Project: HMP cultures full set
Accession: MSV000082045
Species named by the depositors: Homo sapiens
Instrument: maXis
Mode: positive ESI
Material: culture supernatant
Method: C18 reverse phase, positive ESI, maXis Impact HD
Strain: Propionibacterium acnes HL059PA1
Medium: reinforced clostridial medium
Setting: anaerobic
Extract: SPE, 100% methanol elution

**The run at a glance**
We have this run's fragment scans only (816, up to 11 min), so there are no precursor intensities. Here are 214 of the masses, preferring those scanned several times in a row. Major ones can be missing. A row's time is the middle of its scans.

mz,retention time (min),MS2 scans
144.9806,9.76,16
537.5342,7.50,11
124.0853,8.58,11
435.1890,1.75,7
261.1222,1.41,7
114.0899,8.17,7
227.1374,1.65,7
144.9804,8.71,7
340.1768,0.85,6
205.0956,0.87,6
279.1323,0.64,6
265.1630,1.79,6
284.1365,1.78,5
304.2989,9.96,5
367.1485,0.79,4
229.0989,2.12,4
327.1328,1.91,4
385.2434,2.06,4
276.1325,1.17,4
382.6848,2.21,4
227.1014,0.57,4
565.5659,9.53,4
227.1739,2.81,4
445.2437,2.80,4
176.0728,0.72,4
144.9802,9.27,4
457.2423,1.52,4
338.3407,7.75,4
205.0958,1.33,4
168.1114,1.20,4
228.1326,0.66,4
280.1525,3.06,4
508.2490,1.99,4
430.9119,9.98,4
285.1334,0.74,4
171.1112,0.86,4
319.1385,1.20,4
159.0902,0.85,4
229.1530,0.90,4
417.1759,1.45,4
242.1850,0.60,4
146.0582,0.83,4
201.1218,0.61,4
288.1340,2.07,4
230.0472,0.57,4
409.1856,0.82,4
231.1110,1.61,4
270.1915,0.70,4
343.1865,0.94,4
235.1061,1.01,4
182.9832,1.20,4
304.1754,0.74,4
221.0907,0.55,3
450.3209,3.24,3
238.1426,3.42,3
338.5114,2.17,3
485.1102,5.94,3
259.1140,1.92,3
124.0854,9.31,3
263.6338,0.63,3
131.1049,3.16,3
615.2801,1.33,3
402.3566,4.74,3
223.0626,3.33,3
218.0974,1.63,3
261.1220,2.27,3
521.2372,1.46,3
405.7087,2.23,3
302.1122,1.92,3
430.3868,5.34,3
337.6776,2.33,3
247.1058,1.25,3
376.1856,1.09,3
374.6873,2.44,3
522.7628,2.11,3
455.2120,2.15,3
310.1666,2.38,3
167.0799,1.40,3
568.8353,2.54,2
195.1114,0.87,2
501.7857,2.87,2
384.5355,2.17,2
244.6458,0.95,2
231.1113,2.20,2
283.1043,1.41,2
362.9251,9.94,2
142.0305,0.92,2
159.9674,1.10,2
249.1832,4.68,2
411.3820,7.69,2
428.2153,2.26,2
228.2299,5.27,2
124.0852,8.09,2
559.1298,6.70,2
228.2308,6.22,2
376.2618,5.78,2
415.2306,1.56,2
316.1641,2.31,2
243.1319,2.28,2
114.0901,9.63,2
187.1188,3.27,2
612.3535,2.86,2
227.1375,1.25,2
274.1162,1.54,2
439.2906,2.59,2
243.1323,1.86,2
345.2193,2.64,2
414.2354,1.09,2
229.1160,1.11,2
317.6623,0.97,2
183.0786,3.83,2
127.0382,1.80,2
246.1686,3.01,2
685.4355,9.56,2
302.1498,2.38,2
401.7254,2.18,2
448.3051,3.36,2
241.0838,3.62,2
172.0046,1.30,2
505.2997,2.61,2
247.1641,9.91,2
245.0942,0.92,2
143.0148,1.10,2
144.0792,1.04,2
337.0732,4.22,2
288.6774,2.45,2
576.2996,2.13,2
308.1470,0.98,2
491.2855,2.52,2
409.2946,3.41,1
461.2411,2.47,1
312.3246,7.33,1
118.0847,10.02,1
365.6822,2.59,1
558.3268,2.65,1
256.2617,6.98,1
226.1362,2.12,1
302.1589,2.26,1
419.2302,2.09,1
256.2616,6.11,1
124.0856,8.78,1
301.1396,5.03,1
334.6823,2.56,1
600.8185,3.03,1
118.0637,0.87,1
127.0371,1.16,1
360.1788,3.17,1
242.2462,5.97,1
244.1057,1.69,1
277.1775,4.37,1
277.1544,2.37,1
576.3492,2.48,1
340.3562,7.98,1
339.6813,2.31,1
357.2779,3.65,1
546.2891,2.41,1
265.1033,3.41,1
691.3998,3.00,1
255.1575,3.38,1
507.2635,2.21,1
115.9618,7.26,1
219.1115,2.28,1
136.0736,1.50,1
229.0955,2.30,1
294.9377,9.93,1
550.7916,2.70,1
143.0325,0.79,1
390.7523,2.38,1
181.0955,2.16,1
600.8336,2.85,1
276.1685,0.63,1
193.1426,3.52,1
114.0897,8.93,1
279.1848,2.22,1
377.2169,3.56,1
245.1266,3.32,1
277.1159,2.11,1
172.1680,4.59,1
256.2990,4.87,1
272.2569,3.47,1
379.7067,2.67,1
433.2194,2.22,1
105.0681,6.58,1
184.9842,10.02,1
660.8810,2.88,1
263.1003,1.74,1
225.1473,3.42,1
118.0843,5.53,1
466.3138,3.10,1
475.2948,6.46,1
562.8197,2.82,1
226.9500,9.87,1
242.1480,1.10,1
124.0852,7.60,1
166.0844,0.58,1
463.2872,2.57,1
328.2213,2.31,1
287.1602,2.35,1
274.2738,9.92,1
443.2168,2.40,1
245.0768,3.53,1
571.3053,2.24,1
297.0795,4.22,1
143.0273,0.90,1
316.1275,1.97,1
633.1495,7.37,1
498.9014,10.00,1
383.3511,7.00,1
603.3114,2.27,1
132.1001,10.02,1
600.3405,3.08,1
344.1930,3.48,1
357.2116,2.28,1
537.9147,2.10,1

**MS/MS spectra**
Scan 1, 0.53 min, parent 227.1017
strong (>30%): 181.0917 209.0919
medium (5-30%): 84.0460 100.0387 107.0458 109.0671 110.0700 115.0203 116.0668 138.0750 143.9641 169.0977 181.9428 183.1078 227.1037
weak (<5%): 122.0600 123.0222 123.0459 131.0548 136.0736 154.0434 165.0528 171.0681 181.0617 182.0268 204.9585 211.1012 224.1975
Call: C10H15N2O4+; most likely C10H14N2O4 as [M+H]+. No structure assigned. Estimated probability 0.82.
Fragment ions:
227.1037 = C10H15N2O4+ precursor
209.0919 = C10H13N2O3+ (H2O lost)
169.0977 = C8H13N2O2+ (C2H2O2 lost)
138.0750 = C4H12NO4+ (C6H3N lost)
122.0600 = C7H8NO+
107.0458 = C2H7N2O3+
100.0387 = C4H6NO2+

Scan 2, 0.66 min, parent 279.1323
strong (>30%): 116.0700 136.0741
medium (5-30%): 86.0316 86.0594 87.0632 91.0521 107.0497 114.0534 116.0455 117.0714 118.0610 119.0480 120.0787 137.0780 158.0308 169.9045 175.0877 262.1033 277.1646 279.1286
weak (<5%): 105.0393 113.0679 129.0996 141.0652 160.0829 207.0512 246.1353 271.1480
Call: Level 3: C14H18N2O4 | [M+H]+ | tyrosyl-proline or isomer | NC(Cc1ccc(O)cc1)C(=O)N1CCCC1C(=O)O.
Fragment ions:
136.0741 = C8H10NO+
119.0480 = C8H7O+
116.0700 = C5H10NO2+
114.0534 = C5H8NO2+

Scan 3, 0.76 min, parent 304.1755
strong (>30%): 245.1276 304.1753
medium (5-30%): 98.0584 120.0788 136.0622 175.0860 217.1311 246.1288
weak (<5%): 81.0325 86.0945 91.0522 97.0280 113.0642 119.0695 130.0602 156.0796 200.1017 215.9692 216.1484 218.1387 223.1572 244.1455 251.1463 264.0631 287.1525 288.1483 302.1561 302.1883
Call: Likely N=C(N)NCCCC1NC(=O)C(Cc2ccccc2)NC1=O or a close isomer (C15H21N5O2, [M+H]+). Estimated probability 0.75.
Fragment ions:
304.1753 = C15H22N5O2+ precursor
245.1276 = C14H17N2O2+ (CH5N3 lost)
217.1311 = C11H15N5+•
216.1484 = C13H18N3+ (C2H4N2O2 lost)
175.0860 = C10H11N2O+
156.0796 = C11H10N+
136.0622 = C5H6N5+
130.0602 = C4H8N3O2+
97.0280 = C5H5O2+
81.0325 = C5H5O+

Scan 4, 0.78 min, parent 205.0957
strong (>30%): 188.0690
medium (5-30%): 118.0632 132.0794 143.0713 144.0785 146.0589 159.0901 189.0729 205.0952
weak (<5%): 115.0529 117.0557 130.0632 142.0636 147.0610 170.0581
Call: Putatively Tryptophan (C11H12N2O2, [M+H]+): NC(Cc1c[nH]c2ccccc12)C(=O)O Could also be O=C(O)CNCc1c[nH]c2ccccc12. (Organoheterocyclic compounds > Indoles and derivatives).
Fragment ions:
205.0952 = C11H13N2O2+ precursor
188.0690 = C11H10NO2+ (NH3 lost)
159.0901 = C10H11N2+ (CH2O2 lost)
146.0589 = C9H8NO+ (C2H5NO lost)
142.0636 = C10H8N+ (CH5NO2 lost)
132.0794 = C9H10N+ (C2H3NO2 lost)
115.0529 = C9H7+ (C2H6N2O2 lost)

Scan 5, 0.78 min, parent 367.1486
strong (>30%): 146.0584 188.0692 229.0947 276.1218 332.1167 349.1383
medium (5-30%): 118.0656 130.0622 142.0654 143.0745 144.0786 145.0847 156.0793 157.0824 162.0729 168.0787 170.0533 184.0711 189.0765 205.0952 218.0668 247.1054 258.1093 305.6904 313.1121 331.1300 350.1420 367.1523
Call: Likely 1-beta-D-Glucopyranosyl-L-tryptophan, NC(Cc1cn(C2OC(CO)C(O)C(O)C2O)c2ccccc12)C(=O)O or a close isomer (C17H22N2O7, [M+H]+). Estimated probability 0.81.
Fragment ions:
367.1523 = C17H23N2O7+ precursor
349.1383 = C17H21N2O6+ (H2O lost)
331.1300 = C17H19N2O5+ (2 H2O lost)
276.1218 = C15H18NO4+ (C2H5NO3 lost)
258.1093 = C12H18O6+•
247.1054 = C13H15N2O3+
229.0947 = C13H13N2O2+
218.0668 = C8H12NO6+
205.0952 = C11H13N2O2+
189.0765 = C8H13O5+
188.0692 = C11H10NO2+
156.0793 = C11H10N+
146.0584 = C9H8NO+
142.0654 = C10H8N+
118.0656 = C8H8N+

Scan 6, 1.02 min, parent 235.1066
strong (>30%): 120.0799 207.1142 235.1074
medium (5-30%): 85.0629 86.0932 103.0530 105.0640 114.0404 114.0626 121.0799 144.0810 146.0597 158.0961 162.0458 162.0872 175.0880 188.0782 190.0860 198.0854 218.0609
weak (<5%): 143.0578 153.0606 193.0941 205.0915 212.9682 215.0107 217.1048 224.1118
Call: Tentatively CYCLO(-PHE-SER), O=C1NC(Cc2ccccc2)C(=O)NC1CO or a related isomer (C12H14N2O3, [M+H]+). Estimated probability 0.69. Class: Carboxylic acids and derivatives. A better scan would help confirm this.
Fragment ions:
235.1074 = C12H15N2O3+ precursor
190.0860 = C11H12NO2+ (CH3NO lost)
158.0961 = C11H12N+ (CH3NO3 lost)
146.0597 = C9H8NO+ (C3H7NO2 lost)
144.0810 = C10H10N+ (C2H5NO3 lost)
120.0799 = C8H10N+
103.0530 = C8H7+

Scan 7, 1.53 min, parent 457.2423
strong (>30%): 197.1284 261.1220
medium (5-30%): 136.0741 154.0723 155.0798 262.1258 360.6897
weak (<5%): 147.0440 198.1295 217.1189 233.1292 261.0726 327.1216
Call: Tentatively Mabetailiamide, CC(C)C1NC(=O)C2CCCN2C(=O)C(Cc2ccc(O)cc2)NC(=O)C2CCCN2C1=O or a related isomer (C24H32N4O5, [M+H]+). Estimated probability 0.58. Class: Carboxylic acids and derivatives.
Fragment ions:
261.1220 = C14H17N2O3+
197.1284 = C10H17N2O2+

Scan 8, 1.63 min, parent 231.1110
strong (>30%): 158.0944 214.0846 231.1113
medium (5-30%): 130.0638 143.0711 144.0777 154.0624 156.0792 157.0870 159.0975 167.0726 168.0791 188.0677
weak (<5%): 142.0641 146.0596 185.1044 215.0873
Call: Tetrahydroharman-3-carboxylic acid, C13H14N2O2, [M+H]+, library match (level 2). SMILES CC1NC(C(=O)O)Cc2c1[nH]c1ccccc21 Stereochemistry is not determined.
Fragment ions:
231.1113 = C13H15N2O2+ precursor
214.0846 = C13H12NO2+ (NH3 lost)
168.0791 = C12H10N+ (CH5NO2 lost)
156.0792 = C11H10N+ (C2H5NO2 lost)
146.0596 = C9H8NO+ (C4H7NO lost)
142.0641 = C10H8N+ (C3H7NO2 lost)
130.0638 = C9H8N+ indolylmethyl (quinolinium)

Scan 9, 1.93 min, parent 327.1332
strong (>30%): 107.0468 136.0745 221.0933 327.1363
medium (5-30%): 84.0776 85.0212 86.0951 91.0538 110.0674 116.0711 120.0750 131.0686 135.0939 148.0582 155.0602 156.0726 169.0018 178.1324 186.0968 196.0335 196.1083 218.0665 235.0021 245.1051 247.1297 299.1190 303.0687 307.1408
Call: C18H19N2O4+; most likely C18H18N2O4 as [M+H]+. No structure assigned. Some main peaks are unassigned, so the spectrum may be mixed.

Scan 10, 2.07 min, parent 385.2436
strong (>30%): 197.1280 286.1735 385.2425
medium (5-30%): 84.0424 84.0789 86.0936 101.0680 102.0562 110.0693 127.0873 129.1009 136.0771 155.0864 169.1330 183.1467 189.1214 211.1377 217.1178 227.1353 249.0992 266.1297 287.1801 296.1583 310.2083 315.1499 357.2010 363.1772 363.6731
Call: C18H33N4O5+; most likely C18H32N4O5 as [M+H]+. No structure assigned. Estimated probability 0.94. Class: Polypeptides.
Ranked candidates for C18H32N4O5 [M+H]+:
0.15 CC(C)CC(NC(=O)C1CCCN1C(=O)C(N)C(C)C)C(=O)NCC(=O)O (in silico)
0.04 CCC(C)C(NC(=O)C1CCCN1C(=O)C(N)C(C)C)C(=O)NCC(=O)O (in silico)
0.81 none of these
Fragment ions:
385.2425 = C18H33N4O5+ precursor
296.1583 = C14H22N3O4+ (C4H11NO lost)
286.1735 = C13H24N3O4+ (C5H9NO lost)
227.1353 = C6H19N4O5+
217.1178 = C9H17N2O4+
197.1280 = C10H17N2O2+
189.1214 = C8H17N2O3+
169.1330 = C9H17N2O+
129.1009 = C6H13N2O+
127.0873 = C6H11N2O+

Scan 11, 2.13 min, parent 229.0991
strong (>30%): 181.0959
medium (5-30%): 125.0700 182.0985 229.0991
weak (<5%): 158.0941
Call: Tentatively cyclo(methionylpropyl), CSCCC1NC(=O)C2CCCN2C1=O or a related isomer (C10H16N2O2S, [M+H]+). Estimated probability 0.60.
Fragment ions:
229.0991 = C10H17N2O2S+ precursor
181.0959 = C9H13N2O2+ (CH4S lost)
125.0700 = C6H9N2O+

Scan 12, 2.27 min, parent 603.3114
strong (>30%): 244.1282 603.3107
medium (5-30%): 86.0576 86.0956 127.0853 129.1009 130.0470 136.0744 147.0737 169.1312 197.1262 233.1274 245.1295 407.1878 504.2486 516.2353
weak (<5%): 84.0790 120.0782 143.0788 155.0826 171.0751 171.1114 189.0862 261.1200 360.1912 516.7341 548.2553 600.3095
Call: Likely CC(C)C(N)C(=O)N1CCCC1C(=O)NC(Cc1ccc(O)cc1)C(=O)N1CCCC1C(=O)NC(CCC(N)=O)C(=O)O or a close isomer (C29H42N6O8, [M+H]+). Estimated probability 0.73. Class: Polypeptides.
Fragment ions:
603.3107 = C29H43N6O8+ precursor
407.1878 = C14H27N6O8+
360.1912 = C19H26N3O4+
244.1282 = C10H18N3O4+
233.1274 = C13H17N2O2+
197.1262 = C8H15N5O+•
189.0862 = C7H13N2O4+
171.1114 = C8H15N2O2+
171.0751 = C7H11N2O3+
136.0744 = C8H10NO+
129.1009 = C6H13N2O+
127.0853 = C6H11N2O+
86.0956 = C5H12N+

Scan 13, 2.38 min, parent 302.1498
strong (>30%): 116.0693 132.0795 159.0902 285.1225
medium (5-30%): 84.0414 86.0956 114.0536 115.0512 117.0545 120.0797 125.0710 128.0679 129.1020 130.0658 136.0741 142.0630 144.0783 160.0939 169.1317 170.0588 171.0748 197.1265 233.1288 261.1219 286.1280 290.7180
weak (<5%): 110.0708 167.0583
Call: Likely trp-pro, NC(Cc1c[nH]c2ccccc12)C(=O)N1CCCC1C(=O)O or a close isomer (C16H19N3O3, [M+H]+). Estimated probability 0.79. Class: Carboxylic acids and derivatives.
Fragment ions:
285.1225 = C16H17N2O3+ (NH3 lost)
261.1219 = C14H17N2O3+ (C2H3N lost)
233.1288 = C13H17N2O2+ (C3H3NO lost)
197.1265 = C10H17N2O2+
171.0748 = C7H11N2O3+
170.0588 = C11H8NO+
159.0902 = C10H11N2+
136.0741 = C8H10NO+
132.0795 = C9H10N+
130.0658 = C9H8N+
129.1020 = C6H13N2O+
125.0710 = C6H9N2O+
120.0797 = C8H10N+
117.0545 = C5H9O3+
116.0693 = C5H10NO2+
114.0536 = C5H8NO2+
110.0708 = C5H8N3+
86.0956 = C5H12N+

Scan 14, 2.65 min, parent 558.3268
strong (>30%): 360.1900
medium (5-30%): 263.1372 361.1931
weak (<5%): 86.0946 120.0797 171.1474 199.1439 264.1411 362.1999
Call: Likely CC(C)C(N)C(=O)NC(C(=O)N1CCCC1C(=O)N1CCCC1C(=O)NC(Cc1ccccc1)C(=O)O)C(C)C or a close isomer (C29H43N5O6, [M+H]+). Estimated probability 0.78.
Fragment ions:
360.1900 = C19H26N3O4+
263.1372 = C14H19N2O3+

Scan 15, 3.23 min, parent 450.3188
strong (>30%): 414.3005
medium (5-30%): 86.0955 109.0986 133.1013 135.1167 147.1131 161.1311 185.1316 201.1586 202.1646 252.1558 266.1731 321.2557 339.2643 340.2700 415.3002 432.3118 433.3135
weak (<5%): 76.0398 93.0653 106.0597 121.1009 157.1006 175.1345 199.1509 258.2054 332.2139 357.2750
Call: [M+H]+ of C26H43NO5: Glycoursodeoxycholic acid, CC(CCC(=O)NCC(=O)O)C1CCC2C3C(O)CC4CC(O)CCC4(C)C3CCC12C, or an isomer much like it. Estimated probability 0.91. Class: Steroids and steroid derivatives.
Fragment ions:
432.3118 = C26H42NO4+ (H2O lost)
414.3005 = C26H40NO3+ (2 H2O lost)
357.2750 = C24H37O2+ (C2H7NO3 lost)
321.2557 = C24H33+
266.1731 = C15H24NO3+
258.2054 = C14H28NO3+
185.1316 = C14H17+
161.1311 = C12H17+
157.1006 = C12H13+
135.1167 = C10H15+
133.1013 = C10H13+
121.1009 = C9H13+
86.0955 = C5H12N+
76.0398 = C2H6NO2+

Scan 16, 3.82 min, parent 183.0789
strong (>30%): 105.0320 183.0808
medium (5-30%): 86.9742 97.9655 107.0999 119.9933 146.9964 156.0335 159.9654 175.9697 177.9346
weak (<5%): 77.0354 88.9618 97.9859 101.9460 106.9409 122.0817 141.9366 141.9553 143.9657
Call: [M+H]+ of C13H10O, probably Benzophenone, O=C(c1ccccc1)c1ccccc1. Estimated probability 0.88. Class: Benzene and substituted derivatives.
Ranked candidates for C13H10O [M+H]+:
0.88 Benzophenone, O=C(c1ccccc1)c1ccccc1
0.12 none of these
Fragment ions:
183.0808 = C13H11O+ precursor
105.0320 = C7H5O+ benzoyl

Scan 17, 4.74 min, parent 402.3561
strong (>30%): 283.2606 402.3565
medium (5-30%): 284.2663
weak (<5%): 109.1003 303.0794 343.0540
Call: Tentatively 2-hexadecanoyloxyethyl-bis(2-hydroxyethyl)-methylazanium, CCCCCCCCCCCCCCCC(=O)OCC[N+](C)(CCO)CCO or a related isomer (C23H48NO4, [M]+). A better scan would help confirm this. Estimated probability 0.64.
Fragment ions:
402.3565 = C23H48NO4+ precursor
283.2606 = C18H35O2+

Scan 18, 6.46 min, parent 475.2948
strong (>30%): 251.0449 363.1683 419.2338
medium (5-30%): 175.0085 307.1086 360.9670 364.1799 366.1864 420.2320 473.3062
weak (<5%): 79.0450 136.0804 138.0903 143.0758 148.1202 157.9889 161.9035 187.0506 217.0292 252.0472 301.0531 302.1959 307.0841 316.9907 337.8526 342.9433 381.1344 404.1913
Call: Tentatively bis(2,4-ditert-butylphenyl) hydrogen phosphate, CC(C)(C)c1ccc(OP(=O)(O)Oc2ccc(C(C)(C)C)cc2C(C)(C)C)c(C(C)(C)C)c1 (C28H43O4P, [M+H]+). A better scan would help confirm this. Estimated probability 0.53.
Ranked candidates for C28H43O4P [M+H]+:
0.53 bis(2,4-ditert-butylphenyl) hydrogen phosphate, CC(C)(C)c1ccc(OP(=O)(O)Oc2ccc(C(C)(C)C)cc2C(C)(C)C)c(C(C)(C)C)c1
0.03 bis(3,5-ditert-butylphenyl) hydrogen phosphate, CC(C)(C)c1cc(OP(=O)(O)Oc2cc(C(C)(C)C)cc(C(C)(C)C)c2)cc(C(C)(C)C)c1
0.44 none of these
Fragment ions:
419.2338 = C24H36O4P+ (C4H8 lost)
364.1799 = C20H29O4P+•
363.1683 = C20H28O4P+
307.1086 = C16H20O4P+
251.0449 = C12H12O4P+

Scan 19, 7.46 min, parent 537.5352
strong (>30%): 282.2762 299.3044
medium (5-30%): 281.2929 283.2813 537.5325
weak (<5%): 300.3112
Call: Tentatively N-[2-(hexadecanoylamino)ethyl]hexadecanamide, CCCCCCCCCCCCCCCC(=O)NCCNC(=O)CCCCCCCCCCCCCCC or a related isomer (C34H68N2O2, [M+H]+). Estimated probability 0.67. Class: Fatty Acyls.
Fragment ions:
537.5325 = C34H69N2O2+ precursor
299.3044 = C18H39N2O+
282.2762 = C18H36NO+
281.2929 = C18H37N2+

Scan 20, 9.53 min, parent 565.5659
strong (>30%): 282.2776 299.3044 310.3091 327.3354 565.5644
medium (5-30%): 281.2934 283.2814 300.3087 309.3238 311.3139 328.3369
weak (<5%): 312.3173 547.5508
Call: Likely N-[2-(hexadecanoylamino)ethyl]octadecanamide, CCCCCCCCCCCCCCCCCC(=O)NCCNC(=O)CCCCCCCCCCCCCCC or a close isomer (C36H72N2O2, [M+H]+). Estimated probability 0.73. Class: Fatty Acyls.
Fragment ions:
565.5644 = C36H73N2O2+ precursor
327.3354 = C20H43N2O+
310.3091 = C20H40NO+
309.3238 = C20H41N2+
299.3044 = C18H39N2O+
282.2776 = C18H36NO+
281.2934 = C18H37N2+

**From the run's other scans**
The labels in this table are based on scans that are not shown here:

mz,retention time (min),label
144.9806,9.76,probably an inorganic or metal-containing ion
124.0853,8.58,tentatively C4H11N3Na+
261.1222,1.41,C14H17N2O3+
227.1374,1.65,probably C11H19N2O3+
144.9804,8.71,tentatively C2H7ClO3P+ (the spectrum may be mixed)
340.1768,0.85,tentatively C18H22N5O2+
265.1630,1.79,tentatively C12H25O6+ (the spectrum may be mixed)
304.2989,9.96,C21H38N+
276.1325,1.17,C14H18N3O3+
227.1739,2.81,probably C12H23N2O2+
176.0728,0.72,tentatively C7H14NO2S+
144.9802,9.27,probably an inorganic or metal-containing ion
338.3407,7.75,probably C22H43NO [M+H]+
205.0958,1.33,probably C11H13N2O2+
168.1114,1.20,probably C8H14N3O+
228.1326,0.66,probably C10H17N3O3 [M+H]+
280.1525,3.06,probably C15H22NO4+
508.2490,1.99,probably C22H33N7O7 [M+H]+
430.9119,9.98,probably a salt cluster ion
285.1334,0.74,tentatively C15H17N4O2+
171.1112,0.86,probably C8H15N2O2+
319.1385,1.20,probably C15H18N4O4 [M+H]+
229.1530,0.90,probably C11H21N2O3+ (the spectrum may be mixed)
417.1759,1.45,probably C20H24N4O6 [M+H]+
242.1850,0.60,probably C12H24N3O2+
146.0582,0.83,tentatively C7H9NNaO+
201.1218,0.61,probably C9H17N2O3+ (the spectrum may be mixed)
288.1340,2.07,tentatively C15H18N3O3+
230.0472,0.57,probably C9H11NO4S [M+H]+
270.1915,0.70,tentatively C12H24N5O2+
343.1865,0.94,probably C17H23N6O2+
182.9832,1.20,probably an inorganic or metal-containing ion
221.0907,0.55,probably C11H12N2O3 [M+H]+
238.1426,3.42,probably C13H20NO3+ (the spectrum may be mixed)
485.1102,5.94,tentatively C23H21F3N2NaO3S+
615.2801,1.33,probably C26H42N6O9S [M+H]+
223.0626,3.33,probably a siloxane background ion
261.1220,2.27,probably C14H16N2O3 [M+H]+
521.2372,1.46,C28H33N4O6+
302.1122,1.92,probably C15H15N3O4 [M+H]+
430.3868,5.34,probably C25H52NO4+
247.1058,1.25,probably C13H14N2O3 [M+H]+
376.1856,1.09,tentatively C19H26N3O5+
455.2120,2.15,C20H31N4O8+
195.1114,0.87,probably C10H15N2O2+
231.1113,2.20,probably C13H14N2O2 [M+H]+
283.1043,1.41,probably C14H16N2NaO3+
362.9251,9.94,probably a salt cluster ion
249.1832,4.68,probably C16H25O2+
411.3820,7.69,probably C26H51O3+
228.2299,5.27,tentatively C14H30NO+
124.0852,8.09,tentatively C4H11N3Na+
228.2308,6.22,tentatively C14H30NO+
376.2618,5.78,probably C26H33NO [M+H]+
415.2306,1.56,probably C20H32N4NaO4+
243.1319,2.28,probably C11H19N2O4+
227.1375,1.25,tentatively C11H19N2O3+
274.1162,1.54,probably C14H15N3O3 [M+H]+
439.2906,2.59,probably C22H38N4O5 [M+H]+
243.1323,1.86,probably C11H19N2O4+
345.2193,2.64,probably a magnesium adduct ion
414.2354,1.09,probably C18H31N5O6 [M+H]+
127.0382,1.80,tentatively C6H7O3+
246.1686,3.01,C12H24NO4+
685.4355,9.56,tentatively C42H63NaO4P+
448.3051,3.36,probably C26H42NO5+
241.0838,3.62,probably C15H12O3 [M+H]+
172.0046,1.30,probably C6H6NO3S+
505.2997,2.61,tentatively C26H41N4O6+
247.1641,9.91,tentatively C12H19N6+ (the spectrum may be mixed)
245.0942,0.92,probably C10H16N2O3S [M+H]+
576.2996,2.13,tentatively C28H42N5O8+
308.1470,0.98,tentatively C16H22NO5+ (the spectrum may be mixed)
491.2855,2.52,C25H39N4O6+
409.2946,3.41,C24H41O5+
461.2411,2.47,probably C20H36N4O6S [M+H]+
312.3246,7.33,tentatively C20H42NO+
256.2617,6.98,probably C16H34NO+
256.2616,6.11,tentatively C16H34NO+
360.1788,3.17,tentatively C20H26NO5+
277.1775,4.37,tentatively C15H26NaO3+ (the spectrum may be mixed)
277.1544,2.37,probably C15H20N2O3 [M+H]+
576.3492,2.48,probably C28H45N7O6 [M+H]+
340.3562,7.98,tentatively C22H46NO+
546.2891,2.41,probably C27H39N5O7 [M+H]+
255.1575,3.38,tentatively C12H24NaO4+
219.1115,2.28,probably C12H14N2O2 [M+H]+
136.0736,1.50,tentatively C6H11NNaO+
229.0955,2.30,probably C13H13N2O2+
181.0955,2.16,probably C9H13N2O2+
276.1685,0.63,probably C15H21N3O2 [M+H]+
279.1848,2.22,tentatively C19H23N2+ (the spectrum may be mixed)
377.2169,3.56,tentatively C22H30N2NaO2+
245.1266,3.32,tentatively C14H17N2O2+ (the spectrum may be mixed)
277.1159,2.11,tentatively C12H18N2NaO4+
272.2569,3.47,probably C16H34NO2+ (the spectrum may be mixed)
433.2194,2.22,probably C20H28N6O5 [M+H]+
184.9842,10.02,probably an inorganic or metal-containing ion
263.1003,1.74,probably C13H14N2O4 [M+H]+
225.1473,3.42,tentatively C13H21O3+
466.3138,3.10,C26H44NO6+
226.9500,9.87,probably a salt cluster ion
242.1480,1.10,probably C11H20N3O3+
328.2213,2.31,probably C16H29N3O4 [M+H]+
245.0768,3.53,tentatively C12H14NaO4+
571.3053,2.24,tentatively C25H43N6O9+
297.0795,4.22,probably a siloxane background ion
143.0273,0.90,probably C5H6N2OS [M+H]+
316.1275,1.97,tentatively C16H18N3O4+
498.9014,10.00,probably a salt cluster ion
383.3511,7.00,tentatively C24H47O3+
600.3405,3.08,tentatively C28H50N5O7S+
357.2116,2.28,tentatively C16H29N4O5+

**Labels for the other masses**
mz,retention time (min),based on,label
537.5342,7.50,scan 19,"tentatively N-[2-(hexadecanoylamino)ethyl]hexadecanamide or an isomer, C34H68N2O2 [M+H]+, usually a lab contaminant"
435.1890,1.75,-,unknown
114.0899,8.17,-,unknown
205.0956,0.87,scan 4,"putatively Tryptophan or an isomer, C11H12N2O2 [M+H]+"
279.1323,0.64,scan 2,"tentatively tyrosyl-proline or an isomer, C14H18N2O4 [M+H]+"
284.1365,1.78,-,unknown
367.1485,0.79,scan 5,"likely 1-beta-D-Glucopyranosyl-L-tryptophan or an isomer, C17H22N2O7 [M+H]+"
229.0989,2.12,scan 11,"tentatively cyclo(methionylpropyl) or an isomer, C10H16N2O2S [M+H]+"
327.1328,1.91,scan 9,probably C18H18N2O4 [M+H]+ (the spectrum may be mixed)
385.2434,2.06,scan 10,probably C18H32N4O5 [M+H]+
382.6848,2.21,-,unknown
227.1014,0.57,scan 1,probably C10H14N2O4 [M+H]+
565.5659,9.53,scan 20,"likely N-[2-(hexadecanoylamino)ethyl]octadecanamide or an isomer, C36H72N2O2 [M+H]+, usually a lab contaminant"
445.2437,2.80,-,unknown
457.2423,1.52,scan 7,"tentatively Mabetailiamide or an isomer, C24H32N4O5 [M+H]+"
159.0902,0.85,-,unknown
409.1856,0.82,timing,probably [2M+H]+ of the molecule that gives 205.0956 (putatively Tryptophan or an isomer)
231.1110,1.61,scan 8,"putatively Tetrahydroharman-3-carboxylic acid, C13H14N2O2 [M+H]+"
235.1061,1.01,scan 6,"tentatively CYCLO(-PHE-SER) or an isomer, C12H14N2O3 [M+H]+"
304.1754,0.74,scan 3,"likely N=C(N)NCCCC1NC(=O)C(Cc2ccccc2)NC1=O or an isomer, C15H21N5O2 [M+H]+"
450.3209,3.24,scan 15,"Glycoursodeoxycholic acid or an isomer, C26H43NO5 [M+H]+"
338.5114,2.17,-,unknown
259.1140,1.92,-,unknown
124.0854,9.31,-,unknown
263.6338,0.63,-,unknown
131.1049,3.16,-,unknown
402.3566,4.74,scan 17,"tentatively 2-hexadecanoyloxyethyl-bis(2-hydroxyethyl)-methylazanium or an isomer, C23H48NO4 [M]+, usually a lab contaminant"
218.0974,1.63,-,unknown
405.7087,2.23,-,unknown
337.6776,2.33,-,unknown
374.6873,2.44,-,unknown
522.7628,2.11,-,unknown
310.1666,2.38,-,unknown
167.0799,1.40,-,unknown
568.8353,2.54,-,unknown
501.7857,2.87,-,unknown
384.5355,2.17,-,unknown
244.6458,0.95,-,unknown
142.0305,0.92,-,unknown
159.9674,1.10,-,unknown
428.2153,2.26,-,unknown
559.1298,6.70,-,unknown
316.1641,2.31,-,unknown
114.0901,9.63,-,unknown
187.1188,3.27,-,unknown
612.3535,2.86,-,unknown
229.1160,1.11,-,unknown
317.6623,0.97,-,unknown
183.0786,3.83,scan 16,"likely Benzophenone, C13H10O [M+H]+, usually a lab contaminant"
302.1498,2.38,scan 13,"likely trp-pro or an isomer, C16H19N3O3 [M+H]+"
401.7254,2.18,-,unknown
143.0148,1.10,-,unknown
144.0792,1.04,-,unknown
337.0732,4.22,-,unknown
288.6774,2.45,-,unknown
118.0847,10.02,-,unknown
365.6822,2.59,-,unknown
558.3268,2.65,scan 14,"likely CC(C)C(N)C(=O)NC(C(=O)N1CCCC1C(=O)N1CCCC1C(=O)NC(Cc1ccccc1)C(=O)O)C(C)C or an isomer, C29H43N5O6 [M+H]+"
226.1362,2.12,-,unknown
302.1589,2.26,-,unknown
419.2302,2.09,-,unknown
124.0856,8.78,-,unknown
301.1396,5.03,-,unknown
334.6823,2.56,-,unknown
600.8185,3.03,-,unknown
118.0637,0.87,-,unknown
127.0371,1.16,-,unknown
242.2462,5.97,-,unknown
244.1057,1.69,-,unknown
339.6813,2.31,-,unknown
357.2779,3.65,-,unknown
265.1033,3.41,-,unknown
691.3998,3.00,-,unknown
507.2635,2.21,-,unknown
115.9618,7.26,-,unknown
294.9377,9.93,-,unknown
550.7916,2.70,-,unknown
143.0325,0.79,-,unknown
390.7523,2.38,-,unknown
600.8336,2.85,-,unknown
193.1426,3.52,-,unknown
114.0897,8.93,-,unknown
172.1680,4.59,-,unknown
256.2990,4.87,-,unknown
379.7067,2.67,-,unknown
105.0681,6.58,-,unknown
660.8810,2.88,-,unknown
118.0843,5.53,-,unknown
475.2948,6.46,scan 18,"tentatively bis(2,4-ditert-butylphenyl) hydrogen phosphate, C28H43O4P [M+H]+, usually a lab contaminant"
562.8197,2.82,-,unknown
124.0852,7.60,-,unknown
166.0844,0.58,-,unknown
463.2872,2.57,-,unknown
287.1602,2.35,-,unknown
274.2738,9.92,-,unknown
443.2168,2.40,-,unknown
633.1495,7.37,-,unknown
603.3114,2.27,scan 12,"likely CC(C)C(N)C(=O)N1CCCC1C(=O)NC(Cc1ccc(O)cc1)C(=O)N1CCCC1C(=O)NC(CCC(N)=O)C(=O)O or an isomer, C29H42N6O8 [M+H]+"
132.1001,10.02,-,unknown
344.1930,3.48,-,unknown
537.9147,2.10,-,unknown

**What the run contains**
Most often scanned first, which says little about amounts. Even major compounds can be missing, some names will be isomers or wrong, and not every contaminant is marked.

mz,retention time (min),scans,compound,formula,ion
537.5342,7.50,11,"tentatively N-[2-(hexadecanoylamino)ethyl]hexadecanamide or an isomer, usually a lab contaminant",C34H68N2O2,[M+H]+
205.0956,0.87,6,putatively Tryptophan or an isomer,C11H12N2O2,[M+H]+
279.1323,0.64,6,tentatively tyrosyl-proline or an isomer,C14H18N2O4,[M+H]+
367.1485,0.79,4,likely 1-beta-D-Glucopyranosyl-L-tryptophan or an isomer,C17H22N2O7,[M+H]+
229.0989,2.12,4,tentatively cyclo(methionylpropyl) or an isomer,C10H16N2O2S,[M+H]+
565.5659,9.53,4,"likely N-[2-(hexadecanoylamino)ethyl]octadecanamide or an isomer, usually a lab contaminant",C36H72N2O2,[M+H]+
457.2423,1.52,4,tentatively Mabetailiamide or an isomer,C24H32N4O5,[M+H]+
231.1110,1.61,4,putatively Tetrahydroharman-3-carboxylic acid,C13H14N2O2,[M+H]+
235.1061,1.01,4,tentatively CYCLO(-PHE-SER) or an isomer,C12H14N2O3,[M+H]+
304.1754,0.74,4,likely N=C(N)NCCCC1NC(=O)C(Cc2ccccc2)NC1=O or an isomer,C15H21N5O2,[M+H]+
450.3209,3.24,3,Glycoursodeoxycholic acid or an isomer,C26H43NO5,[M+H]+
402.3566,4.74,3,"tentatively 2-hexadecanoyloxyethyl-bis(2-hydroxyethyl)-methylazanium or an isomer, usually a lab contaminant",C23H48NO4,[M]+
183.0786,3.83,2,"likely Benzophenone, usually a lab contaminant",C13H10O,[M+H]+
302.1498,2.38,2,likely trp-pro or an isomer,C16H19N3O3,[M+H]+
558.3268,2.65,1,likely CC(C)C(N)C(=O)NC(C(=O)N1CCCC1C(=O)N1CCCC1C(=O)NC(Cc1ccccc1)C(=O)O)C(C)C or an isomer,C29H43N5O6,[M+H]+
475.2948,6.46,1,"tentatively bis(2,4-ditert-butylphenyl) hydrogen phosphate, usually a lab contaminant",C28H43O4P,[M+H]+
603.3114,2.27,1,likely CC(C)C(N)C(=O)N1CCCC1C(=O)NC(Cc1ccc(O)cc1)C(=O)N1CCCC1C(=O)NC(CCC(N)=O)C(=O)O or an isomer,C29H42N6O8,[M+H]+